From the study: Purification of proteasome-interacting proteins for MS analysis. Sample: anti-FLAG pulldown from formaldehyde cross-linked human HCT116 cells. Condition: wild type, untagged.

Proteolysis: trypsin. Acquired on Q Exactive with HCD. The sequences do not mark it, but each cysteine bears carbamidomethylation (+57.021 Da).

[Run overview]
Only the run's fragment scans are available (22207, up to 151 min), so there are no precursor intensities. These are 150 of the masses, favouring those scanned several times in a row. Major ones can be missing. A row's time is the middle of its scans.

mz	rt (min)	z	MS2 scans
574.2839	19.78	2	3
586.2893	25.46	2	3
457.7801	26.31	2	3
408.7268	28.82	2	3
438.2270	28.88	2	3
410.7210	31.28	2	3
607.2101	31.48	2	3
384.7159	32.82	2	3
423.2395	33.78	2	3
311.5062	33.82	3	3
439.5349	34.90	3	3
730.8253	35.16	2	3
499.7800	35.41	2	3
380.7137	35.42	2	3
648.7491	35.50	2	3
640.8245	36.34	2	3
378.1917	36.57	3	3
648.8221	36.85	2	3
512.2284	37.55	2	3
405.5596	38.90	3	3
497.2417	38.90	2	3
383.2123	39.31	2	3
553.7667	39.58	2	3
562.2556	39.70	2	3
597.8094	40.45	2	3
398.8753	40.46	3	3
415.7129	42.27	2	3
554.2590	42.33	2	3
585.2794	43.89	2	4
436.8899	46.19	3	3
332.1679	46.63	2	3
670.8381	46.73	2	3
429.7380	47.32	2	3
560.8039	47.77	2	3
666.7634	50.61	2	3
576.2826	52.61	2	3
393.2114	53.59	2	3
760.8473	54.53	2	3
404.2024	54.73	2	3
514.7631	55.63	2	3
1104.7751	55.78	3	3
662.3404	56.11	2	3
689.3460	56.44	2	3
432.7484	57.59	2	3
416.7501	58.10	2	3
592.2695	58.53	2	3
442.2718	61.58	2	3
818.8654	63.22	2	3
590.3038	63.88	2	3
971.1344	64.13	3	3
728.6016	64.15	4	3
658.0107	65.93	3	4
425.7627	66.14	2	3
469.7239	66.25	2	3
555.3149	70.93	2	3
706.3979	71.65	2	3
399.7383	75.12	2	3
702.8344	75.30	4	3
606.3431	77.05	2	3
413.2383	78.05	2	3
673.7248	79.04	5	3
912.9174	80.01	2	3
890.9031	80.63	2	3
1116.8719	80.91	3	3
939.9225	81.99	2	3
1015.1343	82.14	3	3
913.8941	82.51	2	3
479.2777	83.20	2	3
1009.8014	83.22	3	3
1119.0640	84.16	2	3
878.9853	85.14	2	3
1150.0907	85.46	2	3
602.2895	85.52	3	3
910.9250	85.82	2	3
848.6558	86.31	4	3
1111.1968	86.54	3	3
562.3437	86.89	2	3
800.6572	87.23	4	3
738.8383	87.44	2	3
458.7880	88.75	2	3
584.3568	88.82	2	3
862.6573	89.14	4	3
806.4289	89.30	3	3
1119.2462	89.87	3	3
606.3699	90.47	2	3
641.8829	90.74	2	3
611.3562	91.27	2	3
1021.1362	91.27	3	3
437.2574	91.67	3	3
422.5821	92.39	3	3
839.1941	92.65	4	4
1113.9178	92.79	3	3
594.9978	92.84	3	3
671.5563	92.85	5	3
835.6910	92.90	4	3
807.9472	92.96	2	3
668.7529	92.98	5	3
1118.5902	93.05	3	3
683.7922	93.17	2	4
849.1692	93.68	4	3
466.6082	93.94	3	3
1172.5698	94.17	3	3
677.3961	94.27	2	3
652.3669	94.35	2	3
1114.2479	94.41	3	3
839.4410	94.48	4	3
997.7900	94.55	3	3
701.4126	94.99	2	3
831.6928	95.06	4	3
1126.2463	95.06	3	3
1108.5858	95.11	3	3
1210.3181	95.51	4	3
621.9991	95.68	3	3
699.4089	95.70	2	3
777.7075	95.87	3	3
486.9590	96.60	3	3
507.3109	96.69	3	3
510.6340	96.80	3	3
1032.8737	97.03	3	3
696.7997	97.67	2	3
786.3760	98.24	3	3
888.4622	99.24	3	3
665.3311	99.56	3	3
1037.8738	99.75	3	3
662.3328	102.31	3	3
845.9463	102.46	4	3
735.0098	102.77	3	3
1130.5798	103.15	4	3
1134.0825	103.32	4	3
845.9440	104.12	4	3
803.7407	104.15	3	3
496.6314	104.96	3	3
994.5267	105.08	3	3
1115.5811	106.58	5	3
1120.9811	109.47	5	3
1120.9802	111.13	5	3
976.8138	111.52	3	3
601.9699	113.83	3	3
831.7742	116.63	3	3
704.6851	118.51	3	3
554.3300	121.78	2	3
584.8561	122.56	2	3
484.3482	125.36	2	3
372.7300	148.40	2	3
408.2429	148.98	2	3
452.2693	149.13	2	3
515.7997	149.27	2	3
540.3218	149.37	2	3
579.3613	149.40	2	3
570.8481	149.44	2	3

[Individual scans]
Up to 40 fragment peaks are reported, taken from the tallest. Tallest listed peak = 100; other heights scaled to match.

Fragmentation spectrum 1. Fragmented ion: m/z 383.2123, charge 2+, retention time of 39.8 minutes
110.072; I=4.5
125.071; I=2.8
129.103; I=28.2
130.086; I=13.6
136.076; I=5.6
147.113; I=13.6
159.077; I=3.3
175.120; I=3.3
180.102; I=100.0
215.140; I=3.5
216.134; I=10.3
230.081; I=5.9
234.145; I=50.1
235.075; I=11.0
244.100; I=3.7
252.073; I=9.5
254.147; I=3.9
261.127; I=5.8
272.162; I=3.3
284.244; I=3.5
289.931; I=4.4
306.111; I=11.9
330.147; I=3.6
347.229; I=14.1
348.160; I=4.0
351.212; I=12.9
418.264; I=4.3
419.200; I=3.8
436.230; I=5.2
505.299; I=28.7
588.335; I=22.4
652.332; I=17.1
Suggested sequence: LM[+15.9949]SAISK [0.99]
Peak identities:
147.11 y1
234.15 y2
347.23 y3
418.26 y4
505.30 y5
652.33 y6
261.13 b2
348.16 b3
419.20 b4
129.10 y1-18
130.09 y1-17
216.13 y2-18
588.34 y6-64
330.15 b3-18
351.21 precursor-64^2+
159.08 int. SA
235.08 int. M[+15.9949]S
272.16 int. SAI
306.11 int. M[+15.9949]SA

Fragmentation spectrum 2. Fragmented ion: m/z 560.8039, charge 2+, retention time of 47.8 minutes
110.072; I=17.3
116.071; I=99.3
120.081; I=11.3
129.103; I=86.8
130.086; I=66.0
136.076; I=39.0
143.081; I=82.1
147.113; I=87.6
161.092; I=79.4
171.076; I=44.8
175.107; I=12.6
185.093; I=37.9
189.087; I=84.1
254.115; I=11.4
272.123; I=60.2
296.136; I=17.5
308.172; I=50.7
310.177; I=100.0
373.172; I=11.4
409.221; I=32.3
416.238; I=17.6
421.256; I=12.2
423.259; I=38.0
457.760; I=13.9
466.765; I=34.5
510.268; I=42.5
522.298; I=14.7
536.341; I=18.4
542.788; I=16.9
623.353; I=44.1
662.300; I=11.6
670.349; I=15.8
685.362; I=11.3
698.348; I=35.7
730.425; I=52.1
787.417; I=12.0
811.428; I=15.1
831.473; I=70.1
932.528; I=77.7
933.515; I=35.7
Suggested sequence: STTTGHLIYK [0.99]
Peak identities:
147.11 y1
310.18 y2
423.26 y3
536.34 y4
730.43 y6
831.47 y7
416.24 y7^2+
932.53 y8
466.77 y8^2+
189.09 b2
698.35 b7
811.43 b8
129.10 y1-18
130.09 y1-17
457.76 y8-18^2+
171.08 b2-18
272.12 b3-18
373.17 b4-18
161.09 a2
670.35 a7
296.14 int. TGH
308.17 int. GHL
409.22 int. TGHL
421.26 int. GHLI
110.07 imm. H
136.08 imm. Y

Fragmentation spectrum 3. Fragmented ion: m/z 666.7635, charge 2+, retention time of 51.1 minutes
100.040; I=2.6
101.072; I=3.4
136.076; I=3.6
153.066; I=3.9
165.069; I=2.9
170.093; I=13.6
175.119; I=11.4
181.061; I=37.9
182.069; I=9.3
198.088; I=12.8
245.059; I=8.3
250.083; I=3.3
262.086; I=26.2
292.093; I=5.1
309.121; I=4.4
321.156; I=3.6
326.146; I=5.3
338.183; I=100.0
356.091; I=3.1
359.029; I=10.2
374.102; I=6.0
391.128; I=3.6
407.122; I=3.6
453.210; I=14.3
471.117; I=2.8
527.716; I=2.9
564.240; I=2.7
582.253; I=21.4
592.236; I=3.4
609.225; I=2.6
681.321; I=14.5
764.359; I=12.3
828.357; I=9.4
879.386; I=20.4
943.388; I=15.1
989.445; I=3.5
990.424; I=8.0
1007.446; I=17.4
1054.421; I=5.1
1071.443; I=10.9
Suggested sequence: NM[+15.9949]QDM[+15.9949]VEDYR [0.99]
Peak identities:
175.12 y1
338.18 y2
453.21 y3
582.25 y4
681.32 y5
828.36 y6
943.39 y7
1071.44 y8
262.09 b2
321.16 y2-17
564.24 y4-18
764.36 y6-64
879.39 y7-64
1007.45 y8-64
1054.42 y8-17
527.72 y8-17^2+
198.09 b2-64
245.06 b2-17
326.15 b3-64
391.13 int. M[+15.9949]QD
101.07 imm. Q
136.08 imm. Y

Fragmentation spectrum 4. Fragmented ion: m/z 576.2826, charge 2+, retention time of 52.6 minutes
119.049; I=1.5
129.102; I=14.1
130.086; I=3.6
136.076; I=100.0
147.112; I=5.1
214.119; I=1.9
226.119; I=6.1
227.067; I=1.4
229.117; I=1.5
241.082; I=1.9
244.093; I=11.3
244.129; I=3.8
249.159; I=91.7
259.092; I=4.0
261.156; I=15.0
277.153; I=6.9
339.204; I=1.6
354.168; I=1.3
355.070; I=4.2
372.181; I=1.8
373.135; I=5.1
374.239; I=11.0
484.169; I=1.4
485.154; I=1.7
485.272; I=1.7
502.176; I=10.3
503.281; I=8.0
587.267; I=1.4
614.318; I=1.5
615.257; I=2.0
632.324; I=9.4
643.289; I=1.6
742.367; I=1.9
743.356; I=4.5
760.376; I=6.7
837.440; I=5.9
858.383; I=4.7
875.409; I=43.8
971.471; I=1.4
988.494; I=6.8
Suggested sequence: YIDQEELNK [0.99]
Peak identities:
147.11 y1
261.16 y2
374.24 y3
503.28 y4
632.32 y5
760.38 y6
875.41 y7
988.49 y8
277.15 b2
129.10 y1-18
130.09 y1-17
244.13 y2-17
485.27 y4-18
614.32 y5-18
742.37 y6-18
743.36 y6-17
372.18 y6-17^2+
858.38 y7-17
971.47 y8-17
249.16 a2
229.12 int. ID
241.08 int. EE-18
244.09 int. DQ
259.09 int. EE
373.14 int. DQE
502.18 int. DQEE
136.08 imm. Y

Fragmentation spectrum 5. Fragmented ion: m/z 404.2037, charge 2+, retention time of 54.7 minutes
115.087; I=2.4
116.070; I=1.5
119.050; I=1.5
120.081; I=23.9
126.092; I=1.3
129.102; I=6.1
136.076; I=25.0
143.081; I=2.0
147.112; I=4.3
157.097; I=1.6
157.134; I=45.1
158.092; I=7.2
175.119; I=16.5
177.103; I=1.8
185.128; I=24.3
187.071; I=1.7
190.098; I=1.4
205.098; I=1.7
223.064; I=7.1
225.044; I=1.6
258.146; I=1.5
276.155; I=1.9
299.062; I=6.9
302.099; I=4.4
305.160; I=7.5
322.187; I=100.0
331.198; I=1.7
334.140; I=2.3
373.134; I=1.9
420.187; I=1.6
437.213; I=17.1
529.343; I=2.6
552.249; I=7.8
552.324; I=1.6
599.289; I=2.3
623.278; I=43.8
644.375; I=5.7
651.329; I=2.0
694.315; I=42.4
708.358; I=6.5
Suggested sequence: LAADDFR [0.99]
Peak identities:
175.12 y1
322.19 y2
437.21 y3
623.28 y5
694.32 y6
185.13 b2
158.09 y1-17
305.16 y2-17
420.19 y3-17
157.13 a2
115.09 int. AA-28
143.08 int. AA
187.07 int. AD
302.10 int. ADD
373.13 int. AADD
120.08 imm. F

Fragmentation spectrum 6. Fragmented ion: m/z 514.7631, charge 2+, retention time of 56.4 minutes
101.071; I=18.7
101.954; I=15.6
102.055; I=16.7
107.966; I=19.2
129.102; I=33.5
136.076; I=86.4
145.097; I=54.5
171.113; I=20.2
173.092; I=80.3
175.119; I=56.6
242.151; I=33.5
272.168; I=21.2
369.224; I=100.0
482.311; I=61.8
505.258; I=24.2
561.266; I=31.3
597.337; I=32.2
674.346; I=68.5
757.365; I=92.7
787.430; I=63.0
Suggested sequence: TAVCDIPPR [0.99]
Peak identities:
175.12 y1
272.17 y2
369.22 y3
482.31 y4
597.34 y5
173.09 b2
757.37 b7
145.10 a2
171.11 int. AV

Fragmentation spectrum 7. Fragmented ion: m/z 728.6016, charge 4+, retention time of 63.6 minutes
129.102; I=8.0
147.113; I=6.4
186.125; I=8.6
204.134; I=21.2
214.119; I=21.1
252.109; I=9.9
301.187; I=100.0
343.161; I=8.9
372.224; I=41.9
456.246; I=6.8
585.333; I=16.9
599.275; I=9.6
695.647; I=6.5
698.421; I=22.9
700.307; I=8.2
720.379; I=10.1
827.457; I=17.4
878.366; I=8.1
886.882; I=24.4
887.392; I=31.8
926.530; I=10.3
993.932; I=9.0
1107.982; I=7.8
Suggested sequence: NHKEEM[+15.9949]SQLTGQNSGDVNVEINVAPGK [0.90]
Peak identities:
147.11 y1
204.13 y2
301.19 y3
372.22 y4
585.33 y6
698.42 y7
827.46 y8
926.53 y9
252.11 b2
886.88 b16^2+
695.65 b19^3+
129.10 y1-18
186.13 y2-18
878.37 b16-17^2+
214.12 int. VN
343.16 int. NVE
456.25 int. NVEI

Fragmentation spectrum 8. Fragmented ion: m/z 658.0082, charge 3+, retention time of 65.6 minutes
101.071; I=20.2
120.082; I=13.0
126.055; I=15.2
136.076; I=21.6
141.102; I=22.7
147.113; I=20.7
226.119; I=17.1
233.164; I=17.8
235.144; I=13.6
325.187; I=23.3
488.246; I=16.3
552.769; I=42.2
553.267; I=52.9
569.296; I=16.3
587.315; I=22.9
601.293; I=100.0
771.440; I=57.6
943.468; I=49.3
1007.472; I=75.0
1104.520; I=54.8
Suggested sequence: APQVYVLPPPEEEM[+15.9949]TKK [0.90]
Peak identities:
147.11 y1
1007.47 y8
1104.52 y9
552.77 y9^2+
601.29 y10^2+
771.44 b7
943.47 y8-64
569.30 y10-64^2+
141.10 a2
226.12 int. PQ
325.19 int. PQV
488.25 int. PQVY
587.32 int. PQVYV
101.07 imm. Q
136.08 imm. Y
553.27 y9^2+ isotope

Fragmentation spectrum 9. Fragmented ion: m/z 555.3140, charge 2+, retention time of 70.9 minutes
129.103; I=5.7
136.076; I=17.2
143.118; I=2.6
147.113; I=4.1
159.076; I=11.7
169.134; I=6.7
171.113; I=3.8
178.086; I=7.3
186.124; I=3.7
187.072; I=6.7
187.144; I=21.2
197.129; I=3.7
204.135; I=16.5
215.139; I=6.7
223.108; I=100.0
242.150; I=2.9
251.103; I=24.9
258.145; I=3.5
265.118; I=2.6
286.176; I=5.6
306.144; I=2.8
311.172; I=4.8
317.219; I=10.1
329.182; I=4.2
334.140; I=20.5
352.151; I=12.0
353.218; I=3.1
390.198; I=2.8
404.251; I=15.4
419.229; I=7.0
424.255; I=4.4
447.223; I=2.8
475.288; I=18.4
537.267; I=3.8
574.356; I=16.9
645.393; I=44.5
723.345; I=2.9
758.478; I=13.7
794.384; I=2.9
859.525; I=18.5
Suggested sequence: SYTIAVASLGK [0.99]
Peak identities:
147.11 y1
204.14 y2
317.22 y3
404.25 y4
475.29 y5
574.36 y6
645.39 y7
758.48 y8
859.53 y9
251.10 b2
352.15 b3
129.10 y1-18
186.12 y2-18
334.14 b3-18
447.22 b4-18
223.11 a2
143.12 int. AV-28
159.08 int. AS
171.11 int. AV
187.14 int. TI-28
197.13 int. TI-18
215.14 int. TI
242.15 int. AVA
258.15 int. VAS
265.12 int. YT
286.18 int. TIA
329.18 int. AVAS
136.08 imm. Y

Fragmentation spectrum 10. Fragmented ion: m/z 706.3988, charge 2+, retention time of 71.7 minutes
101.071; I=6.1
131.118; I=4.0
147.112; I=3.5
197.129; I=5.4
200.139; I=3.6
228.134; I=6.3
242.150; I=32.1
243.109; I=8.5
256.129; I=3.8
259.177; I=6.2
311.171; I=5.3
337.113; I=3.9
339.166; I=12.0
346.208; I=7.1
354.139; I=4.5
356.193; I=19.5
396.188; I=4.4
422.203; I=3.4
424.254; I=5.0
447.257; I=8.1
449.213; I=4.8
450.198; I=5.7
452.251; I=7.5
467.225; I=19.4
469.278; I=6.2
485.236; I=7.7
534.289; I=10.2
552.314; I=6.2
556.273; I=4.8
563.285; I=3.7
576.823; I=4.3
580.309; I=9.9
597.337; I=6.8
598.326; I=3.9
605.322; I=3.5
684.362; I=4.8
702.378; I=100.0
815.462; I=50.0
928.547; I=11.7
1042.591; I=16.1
Suggested sequence: GALQNIIPASTGAAK [0.99]
Peak identities:
147.11 y1
346.21 y4
447.26 y5
534.29 y6
605.32 y7
702.38 y8
815.46 y9
928.55 y10
1042.59 y11
242.15 b3
597.34 b6
200.14 y2-18
684.36 y8-18
576.82 y12-18^2+
467.23 b5-17
580.31 b6-17
101.07 a2
228.13 int. NI
243.11 int. QN
256.13 int. PAS
356.19 int. LQN
469.28 int. LQNI
485.24 int. PASTGA

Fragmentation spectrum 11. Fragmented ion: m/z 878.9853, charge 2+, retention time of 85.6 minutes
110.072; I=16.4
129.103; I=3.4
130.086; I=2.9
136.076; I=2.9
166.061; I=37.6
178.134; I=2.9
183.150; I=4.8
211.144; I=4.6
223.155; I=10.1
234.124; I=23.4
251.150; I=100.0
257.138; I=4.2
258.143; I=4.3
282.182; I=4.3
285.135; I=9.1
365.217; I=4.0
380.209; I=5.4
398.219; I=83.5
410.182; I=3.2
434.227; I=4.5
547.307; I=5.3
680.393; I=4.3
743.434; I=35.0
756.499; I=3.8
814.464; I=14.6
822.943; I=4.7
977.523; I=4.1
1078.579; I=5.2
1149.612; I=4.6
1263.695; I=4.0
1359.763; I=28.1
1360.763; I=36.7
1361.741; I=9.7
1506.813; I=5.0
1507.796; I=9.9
Suggested sequence: IHFPLATYAPVISAEK [0.99]
Peak identities:
434.23 y4
547.31 y5
743.43 y7
814.46 y8
977.52 y9
1078.58 y10
1149.61 y11
1359.76 y13
1506.81 y14
251.15 b2
398.22 b3
129.10 y1-18
130.09 y1-17
258.14 y2-18
380.21 b3-18
223.16 a2
183.15 int. PL-28
211.14 int. PL
257.14 int. HF-28
282.18 int. PLA
285.14 int. HF
110.07 imm. H
136.08 imm. Y
1360.76 y13 isotope

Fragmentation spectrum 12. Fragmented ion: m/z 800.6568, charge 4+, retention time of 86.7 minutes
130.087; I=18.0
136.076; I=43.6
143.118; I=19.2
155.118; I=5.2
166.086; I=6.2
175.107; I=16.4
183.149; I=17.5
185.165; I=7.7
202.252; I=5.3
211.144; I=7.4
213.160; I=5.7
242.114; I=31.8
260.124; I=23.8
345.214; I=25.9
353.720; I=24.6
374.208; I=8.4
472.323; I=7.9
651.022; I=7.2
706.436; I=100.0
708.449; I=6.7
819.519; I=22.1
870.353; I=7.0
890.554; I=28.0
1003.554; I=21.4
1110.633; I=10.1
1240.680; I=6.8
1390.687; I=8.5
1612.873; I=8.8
Suggested sequence: TTGIVM[+15.9949]DSGDGVTHTVPIYEGYALPHAILR [0.60]
Peak identities:
472.32 y4
706.44 y6
353.72 y6^2+
819.52 y7
890.55 y8
1110.63 y10
1612.87 y14
260.12 b3
242.11 b3-18
175.11 a2
183.15 int. PI-28
185.17 int. IV-28
211.14 int. PI
213.16 int. IV
374.21 int. PIY
136.08 imm. Y

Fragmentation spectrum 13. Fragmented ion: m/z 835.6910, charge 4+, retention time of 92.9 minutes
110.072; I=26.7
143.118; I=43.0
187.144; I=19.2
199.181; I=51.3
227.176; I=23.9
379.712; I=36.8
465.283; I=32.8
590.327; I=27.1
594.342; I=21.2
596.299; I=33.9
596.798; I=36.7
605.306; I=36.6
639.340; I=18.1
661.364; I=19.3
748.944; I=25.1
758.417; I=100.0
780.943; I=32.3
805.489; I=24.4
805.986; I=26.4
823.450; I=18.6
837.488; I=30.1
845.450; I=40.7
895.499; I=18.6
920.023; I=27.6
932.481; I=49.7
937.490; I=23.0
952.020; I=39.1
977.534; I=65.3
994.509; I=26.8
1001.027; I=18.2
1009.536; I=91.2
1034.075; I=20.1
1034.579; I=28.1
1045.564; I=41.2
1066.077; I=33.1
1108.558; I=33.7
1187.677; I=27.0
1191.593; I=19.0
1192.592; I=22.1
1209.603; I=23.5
Suggested sequence: IITHPNFNGNTLDNDIM[+15.9949]LIK[+14.0157]LSSPATLNSR [0.90]
Peak identities:
590.33 y5
661.36 y6
758.42 y7
379.71 y7^2+
845.45 y8
932.48 y9
1045.56 y10
1187.68 y11
594.34 y11^2+
780.94 y14^2+
837.49 y15^2+
952.02 y17^2+
1009.54 y18^2+
1066.08 y19^2+
227.18 b2
465.28 b4
823.45 b7
937.49 b8
994.51 b9
1108.56 b10
1209.60 b11
605.31 b11^2+
748.94 y14-64^2+
805.49 y15-64^2+
920.02 y17-64^2+
977.53 y18-64^2+
1001.03 y18-17^2+
1034.08 y19-64^2+
1191.59 b11-18
596.30 b11-18^2+
199.18 a2
110.07 imm. H
596.80 b11-18^2+ isotope
805.99 y15-64^2+ isotope
1034.58 y19-64^2+ isotope
1192.59 b11-18 isotope

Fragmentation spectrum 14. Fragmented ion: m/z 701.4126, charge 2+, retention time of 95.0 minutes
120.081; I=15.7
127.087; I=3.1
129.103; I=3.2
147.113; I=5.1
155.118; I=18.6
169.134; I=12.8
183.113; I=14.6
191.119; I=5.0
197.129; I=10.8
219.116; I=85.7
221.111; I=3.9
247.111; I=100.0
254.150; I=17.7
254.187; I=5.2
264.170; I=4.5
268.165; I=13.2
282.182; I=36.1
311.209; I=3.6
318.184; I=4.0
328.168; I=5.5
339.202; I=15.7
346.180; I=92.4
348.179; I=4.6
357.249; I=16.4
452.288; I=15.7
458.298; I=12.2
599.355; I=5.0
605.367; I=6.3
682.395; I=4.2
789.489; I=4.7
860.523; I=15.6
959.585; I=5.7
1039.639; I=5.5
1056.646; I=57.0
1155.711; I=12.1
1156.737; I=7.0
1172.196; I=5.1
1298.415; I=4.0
Suggested sequence: M[+15.9949]VVPVAALFTPLK [0.99]
Peak identities:
147.11 y1
357.25 y3
458.30 y4
605.37 y5
789.49 y7
860.52 y8
959.59 y9
1056.65 y10
1155.71 y11
247.11 b2
346.18 b3
129.10 y1-18
183.11 b2-64
282.18 b3-64
328.17 b3-18
219.12 a2
318.18 a3
169.13 int. VP-28
197.13 int. VP
268.17 int. PVA
339.20 int. PVAA
452.29 int. PVAAL
599.36 int. PVAALF
120.08 imm. F

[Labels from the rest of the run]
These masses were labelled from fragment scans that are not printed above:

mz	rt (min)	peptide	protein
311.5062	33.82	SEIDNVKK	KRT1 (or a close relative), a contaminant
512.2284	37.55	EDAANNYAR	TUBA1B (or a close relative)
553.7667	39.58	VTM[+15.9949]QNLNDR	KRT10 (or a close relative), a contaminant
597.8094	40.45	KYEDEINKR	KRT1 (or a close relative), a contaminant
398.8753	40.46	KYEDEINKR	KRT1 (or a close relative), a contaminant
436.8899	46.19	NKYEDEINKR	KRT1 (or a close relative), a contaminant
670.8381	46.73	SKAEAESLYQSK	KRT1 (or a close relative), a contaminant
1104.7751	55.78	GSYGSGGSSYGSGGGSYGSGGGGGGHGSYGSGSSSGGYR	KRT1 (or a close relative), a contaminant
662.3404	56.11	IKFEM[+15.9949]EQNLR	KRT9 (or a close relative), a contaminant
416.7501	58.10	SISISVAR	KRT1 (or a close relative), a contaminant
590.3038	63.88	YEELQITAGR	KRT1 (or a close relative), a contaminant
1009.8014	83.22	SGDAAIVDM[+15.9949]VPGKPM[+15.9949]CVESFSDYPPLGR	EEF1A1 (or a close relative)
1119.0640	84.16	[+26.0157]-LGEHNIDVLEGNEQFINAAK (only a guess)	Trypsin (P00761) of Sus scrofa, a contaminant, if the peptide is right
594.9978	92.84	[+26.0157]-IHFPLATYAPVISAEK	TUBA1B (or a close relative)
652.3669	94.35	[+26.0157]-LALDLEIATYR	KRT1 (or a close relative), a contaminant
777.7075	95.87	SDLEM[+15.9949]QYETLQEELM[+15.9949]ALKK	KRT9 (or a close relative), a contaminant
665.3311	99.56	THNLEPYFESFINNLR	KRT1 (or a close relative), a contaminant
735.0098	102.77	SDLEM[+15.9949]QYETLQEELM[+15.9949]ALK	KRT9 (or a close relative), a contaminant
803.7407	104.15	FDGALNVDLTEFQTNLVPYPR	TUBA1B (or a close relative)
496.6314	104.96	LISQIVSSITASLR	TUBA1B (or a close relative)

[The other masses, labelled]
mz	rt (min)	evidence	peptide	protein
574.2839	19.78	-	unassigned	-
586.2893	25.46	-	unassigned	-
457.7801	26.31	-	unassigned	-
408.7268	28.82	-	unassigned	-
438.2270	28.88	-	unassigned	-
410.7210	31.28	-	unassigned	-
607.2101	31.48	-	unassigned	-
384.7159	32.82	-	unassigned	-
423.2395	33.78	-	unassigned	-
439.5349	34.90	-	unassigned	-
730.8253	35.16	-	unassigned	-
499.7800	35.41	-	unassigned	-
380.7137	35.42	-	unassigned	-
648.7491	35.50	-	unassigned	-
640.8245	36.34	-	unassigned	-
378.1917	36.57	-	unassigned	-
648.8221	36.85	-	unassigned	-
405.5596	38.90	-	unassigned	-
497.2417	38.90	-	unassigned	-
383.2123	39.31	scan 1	LM[+15.9949]SAISK	FASN
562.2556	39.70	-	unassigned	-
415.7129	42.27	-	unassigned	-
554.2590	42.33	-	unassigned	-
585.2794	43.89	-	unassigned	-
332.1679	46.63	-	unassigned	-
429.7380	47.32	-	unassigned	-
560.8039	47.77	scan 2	STTTGHLIYK	EEF1A1 (or a close relative)
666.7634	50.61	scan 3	NM[+15.9949]QDM[+15.9949]VEDYR	KRT1 (or a close relative), a contaminant
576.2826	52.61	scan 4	YIDQEELNK	HSP90AB1 (or a close relative)
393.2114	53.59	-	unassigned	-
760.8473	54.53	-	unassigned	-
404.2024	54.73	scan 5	LAADDFR	KRT10 (or a close relative), a contaminant
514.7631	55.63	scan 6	TAVCDIPPR	TUBB (or a close relative)
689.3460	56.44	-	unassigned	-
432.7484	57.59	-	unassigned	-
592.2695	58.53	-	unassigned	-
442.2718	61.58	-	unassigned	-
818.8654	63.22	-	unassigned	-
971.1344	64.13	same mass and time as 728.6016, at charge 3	NHKEEM[+15.9949]SQLTGQNSGDVNVEINVAPGK	KRT9 (or a close relative), a contaminant
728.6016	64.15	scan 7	NHKEEM[+15.9949]SQLTGQNSGDVNVEINVAPGK	KRT9 (or a close relative), a contaminant
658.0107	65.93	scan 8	APQVYVLPPPEEEM[+15.9949]TKK	-
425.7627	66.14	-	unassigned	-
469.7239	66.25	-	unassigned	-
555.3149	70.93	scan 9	SYTIAVASLGK	GLA
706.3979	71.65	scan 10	GALQNIIPASTGAAK	GAPDH
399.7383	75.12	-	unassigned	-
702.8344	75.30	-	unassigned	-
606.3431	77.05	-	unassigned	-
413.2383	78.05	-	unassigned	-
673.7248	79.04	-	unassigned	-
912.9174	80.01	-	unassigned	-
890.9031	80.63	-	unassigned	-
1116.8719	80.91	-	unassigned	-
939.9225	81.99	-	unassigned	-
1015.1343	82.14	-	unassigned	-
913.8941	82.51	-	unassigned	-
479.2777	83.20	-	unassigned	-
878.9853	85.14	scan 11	IHFPLATYAPVISAEK	TUBA1B (or a close relative)
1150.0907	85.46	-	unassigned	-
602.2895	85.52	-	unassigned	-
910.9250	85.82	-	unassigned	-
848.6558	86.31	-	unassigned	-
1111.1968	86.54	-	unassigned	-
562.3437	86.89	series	probably an ethoxylated polymer, in a series with steps of C2H4O	-
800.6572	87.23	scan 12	TTGIVM[+15.9949]DSGDGVTHTVPIYEGYALPHAILR (uncertain)	ACTG1 (or a close relative), if the peptide is right
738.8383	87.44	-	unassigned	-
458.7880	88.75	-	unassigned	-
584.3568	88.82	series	probably an ethoxylated polymer, in a series with steps of C2H4O	-
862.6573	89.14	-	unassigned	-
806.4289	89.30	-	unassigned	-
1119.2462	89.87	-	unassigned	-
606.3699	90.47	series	probably an ethoxylated polymer, in a series with steps of C2H4O	-
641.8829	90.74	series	probably an ethoxylated polymer, in a series with steps of C2H4O	-
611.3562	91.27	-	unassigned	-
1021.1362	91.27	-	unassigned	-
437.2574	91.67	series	probably an ethoxylated polymer, in a series with steps of C2H4O	-
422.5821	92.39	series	probably an ethoxylated polymer, in a series with steps of C2H4O	-
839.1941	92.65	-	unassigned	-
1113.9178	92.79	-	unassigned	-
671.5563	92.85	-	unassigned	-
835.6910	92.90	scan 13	IITHPNFNGNTLDNDIM[+15.9949]LIK[+14.0157]LSSPATLNSR	Trypsin (P00761) of Sus scrofa, a contaminant
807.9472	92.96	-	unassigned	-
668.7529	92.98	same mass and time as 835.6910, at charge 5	IITHPNFNGNTLDNDIM[+15.9949]LIK[+14.0157]LSSPATLNSR	Trypsin (P00761) of Sus scrofa, a contaminant
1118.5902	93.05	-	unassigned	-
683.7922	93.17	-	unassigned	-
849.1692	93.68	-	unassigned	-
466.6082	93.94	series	probably an ethoxylated polymer, in a series with steps of C2H4O	-
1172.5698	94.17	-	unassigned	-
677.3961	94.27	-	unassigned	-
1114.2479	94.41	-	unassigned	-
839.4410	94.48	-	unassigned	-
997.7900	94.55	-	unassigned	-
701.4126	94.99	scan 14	M[+15.9949]VVPVAALFTPLK	SEC23A
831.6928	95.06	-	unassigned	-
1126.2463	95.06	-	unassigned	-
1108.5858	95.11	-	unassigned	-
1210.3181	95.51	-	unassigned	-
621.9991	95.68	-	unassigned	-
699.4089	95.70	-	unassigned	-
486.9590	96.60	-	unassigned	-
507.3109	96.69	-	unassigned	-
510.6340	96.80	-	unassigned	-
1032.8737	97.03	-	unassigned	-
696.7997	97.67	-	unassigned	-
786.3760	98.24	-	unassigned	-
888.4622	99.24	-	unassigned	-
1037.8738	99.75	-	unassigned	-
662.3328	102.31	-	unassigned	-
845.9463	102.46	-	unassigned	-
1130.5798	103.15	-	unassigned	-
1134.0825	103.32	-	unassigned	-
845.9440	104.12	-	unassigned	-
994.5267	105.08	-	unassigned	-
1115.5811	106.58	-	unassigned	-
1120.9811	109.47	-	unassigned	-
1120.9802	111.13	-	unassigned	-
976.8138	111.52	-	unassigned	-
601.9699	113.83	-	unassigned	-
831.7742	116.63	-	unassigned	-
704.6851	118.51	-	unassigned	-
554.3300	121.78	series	probably an ethoxylated polymer, in a series with steps of C2H4O	-
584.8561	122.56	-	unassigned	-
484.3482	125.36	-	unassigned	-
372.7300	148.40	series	probably an ethoxylated polymer, in a series with steps of C2H4O	-
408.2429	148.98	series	probably an ethoxylated polymer, in a series with steps of C2H4O	-
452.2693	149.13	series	probably an ethoxylated polymer, in a series with steps of C2H4O	-
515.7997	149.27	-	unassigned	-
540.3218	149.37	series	probably an ethoxylated polymer, in a series with steps of C2H4O	-
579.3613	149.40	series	probably an ethoxylated polymer, in a series with steps of C2H4O	-
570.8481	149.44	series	probably an ethoxylated polymer, in a series with steps of C2H4O	-

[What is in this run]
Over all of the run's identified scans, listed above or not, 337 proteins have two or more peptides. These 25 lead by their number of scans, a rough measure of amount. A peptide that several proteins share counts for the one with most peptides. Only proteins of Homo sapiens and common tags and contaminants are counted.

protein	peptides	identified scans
Trypsin (P00761, Sus scrofa), a common contaminant	13	160
Keratin, type II cytoskeletal 1 (KRT1, P04264), a common contaminant	54	135
Keratin, type I cytoskeletal 10 (KRT10, P13645), a common contaminant	37	82
Keratin, type I cytoskeletal 9 (KRT9, P35527), a common contaminant	31	78
Heat shock protein HSP 90-beta (HSP90AB1, P08238)	37	66
Tubulin alpha-1B chain (TUBA1B, P68363) (or a close relative)	23	60
Fatty acid synthase (FASN, P49327)	50	56
Tubulin beta chain (TUBB, P07437)	24	53
Keratin, type II cytoskeletal 2 epidermal (KRT2, P35908), a common contaminant	32	48
Elongation factor 2 (EEF2, P13639)	30	47
Alpha-galactosidase A (GLA, P06280)	14	43
Protein phosphatase 1B (PPM1B, O75688)	23	41
Elongation factor 1-alpha 1 (EEF1A1, P68104) (or a close relative)	18	38
Heat shock cognate 71 kDa protein (HSPA8, P11142)	26	33
Keratin, type II cytoskeletal 5 (KRT5, P13647), a common contaminant	25	32
Keratin, type I cytoskeletal 14 (KRT14, P02533), a common contaminant	20	29
Actin, cytoplasmic 2 (ACTG1, P63261) (or a close relative)	15	24
T-complex protein 1 subunit theta (CCT8, P50990)	21	23
Pyruvate kinase PKM (PKM, P14618)	21	23
Clathrin heavy chain 1 (CLTC, Q00610)	21	21
Ezrin (EZR, P15311)	17	21
Glyceraldehyde-3-phosphate dehydrogenase (GAPDH, P04406)	14	21
60 kDa heat shock protein, mitochondrial (HSPD1, P10809)	17	19
Heat shock protein HSP 90-alpha (HSP90AA1, P07900)	15	19
T-complex protein 1 subunit beta (CCT2, P78371)	15	19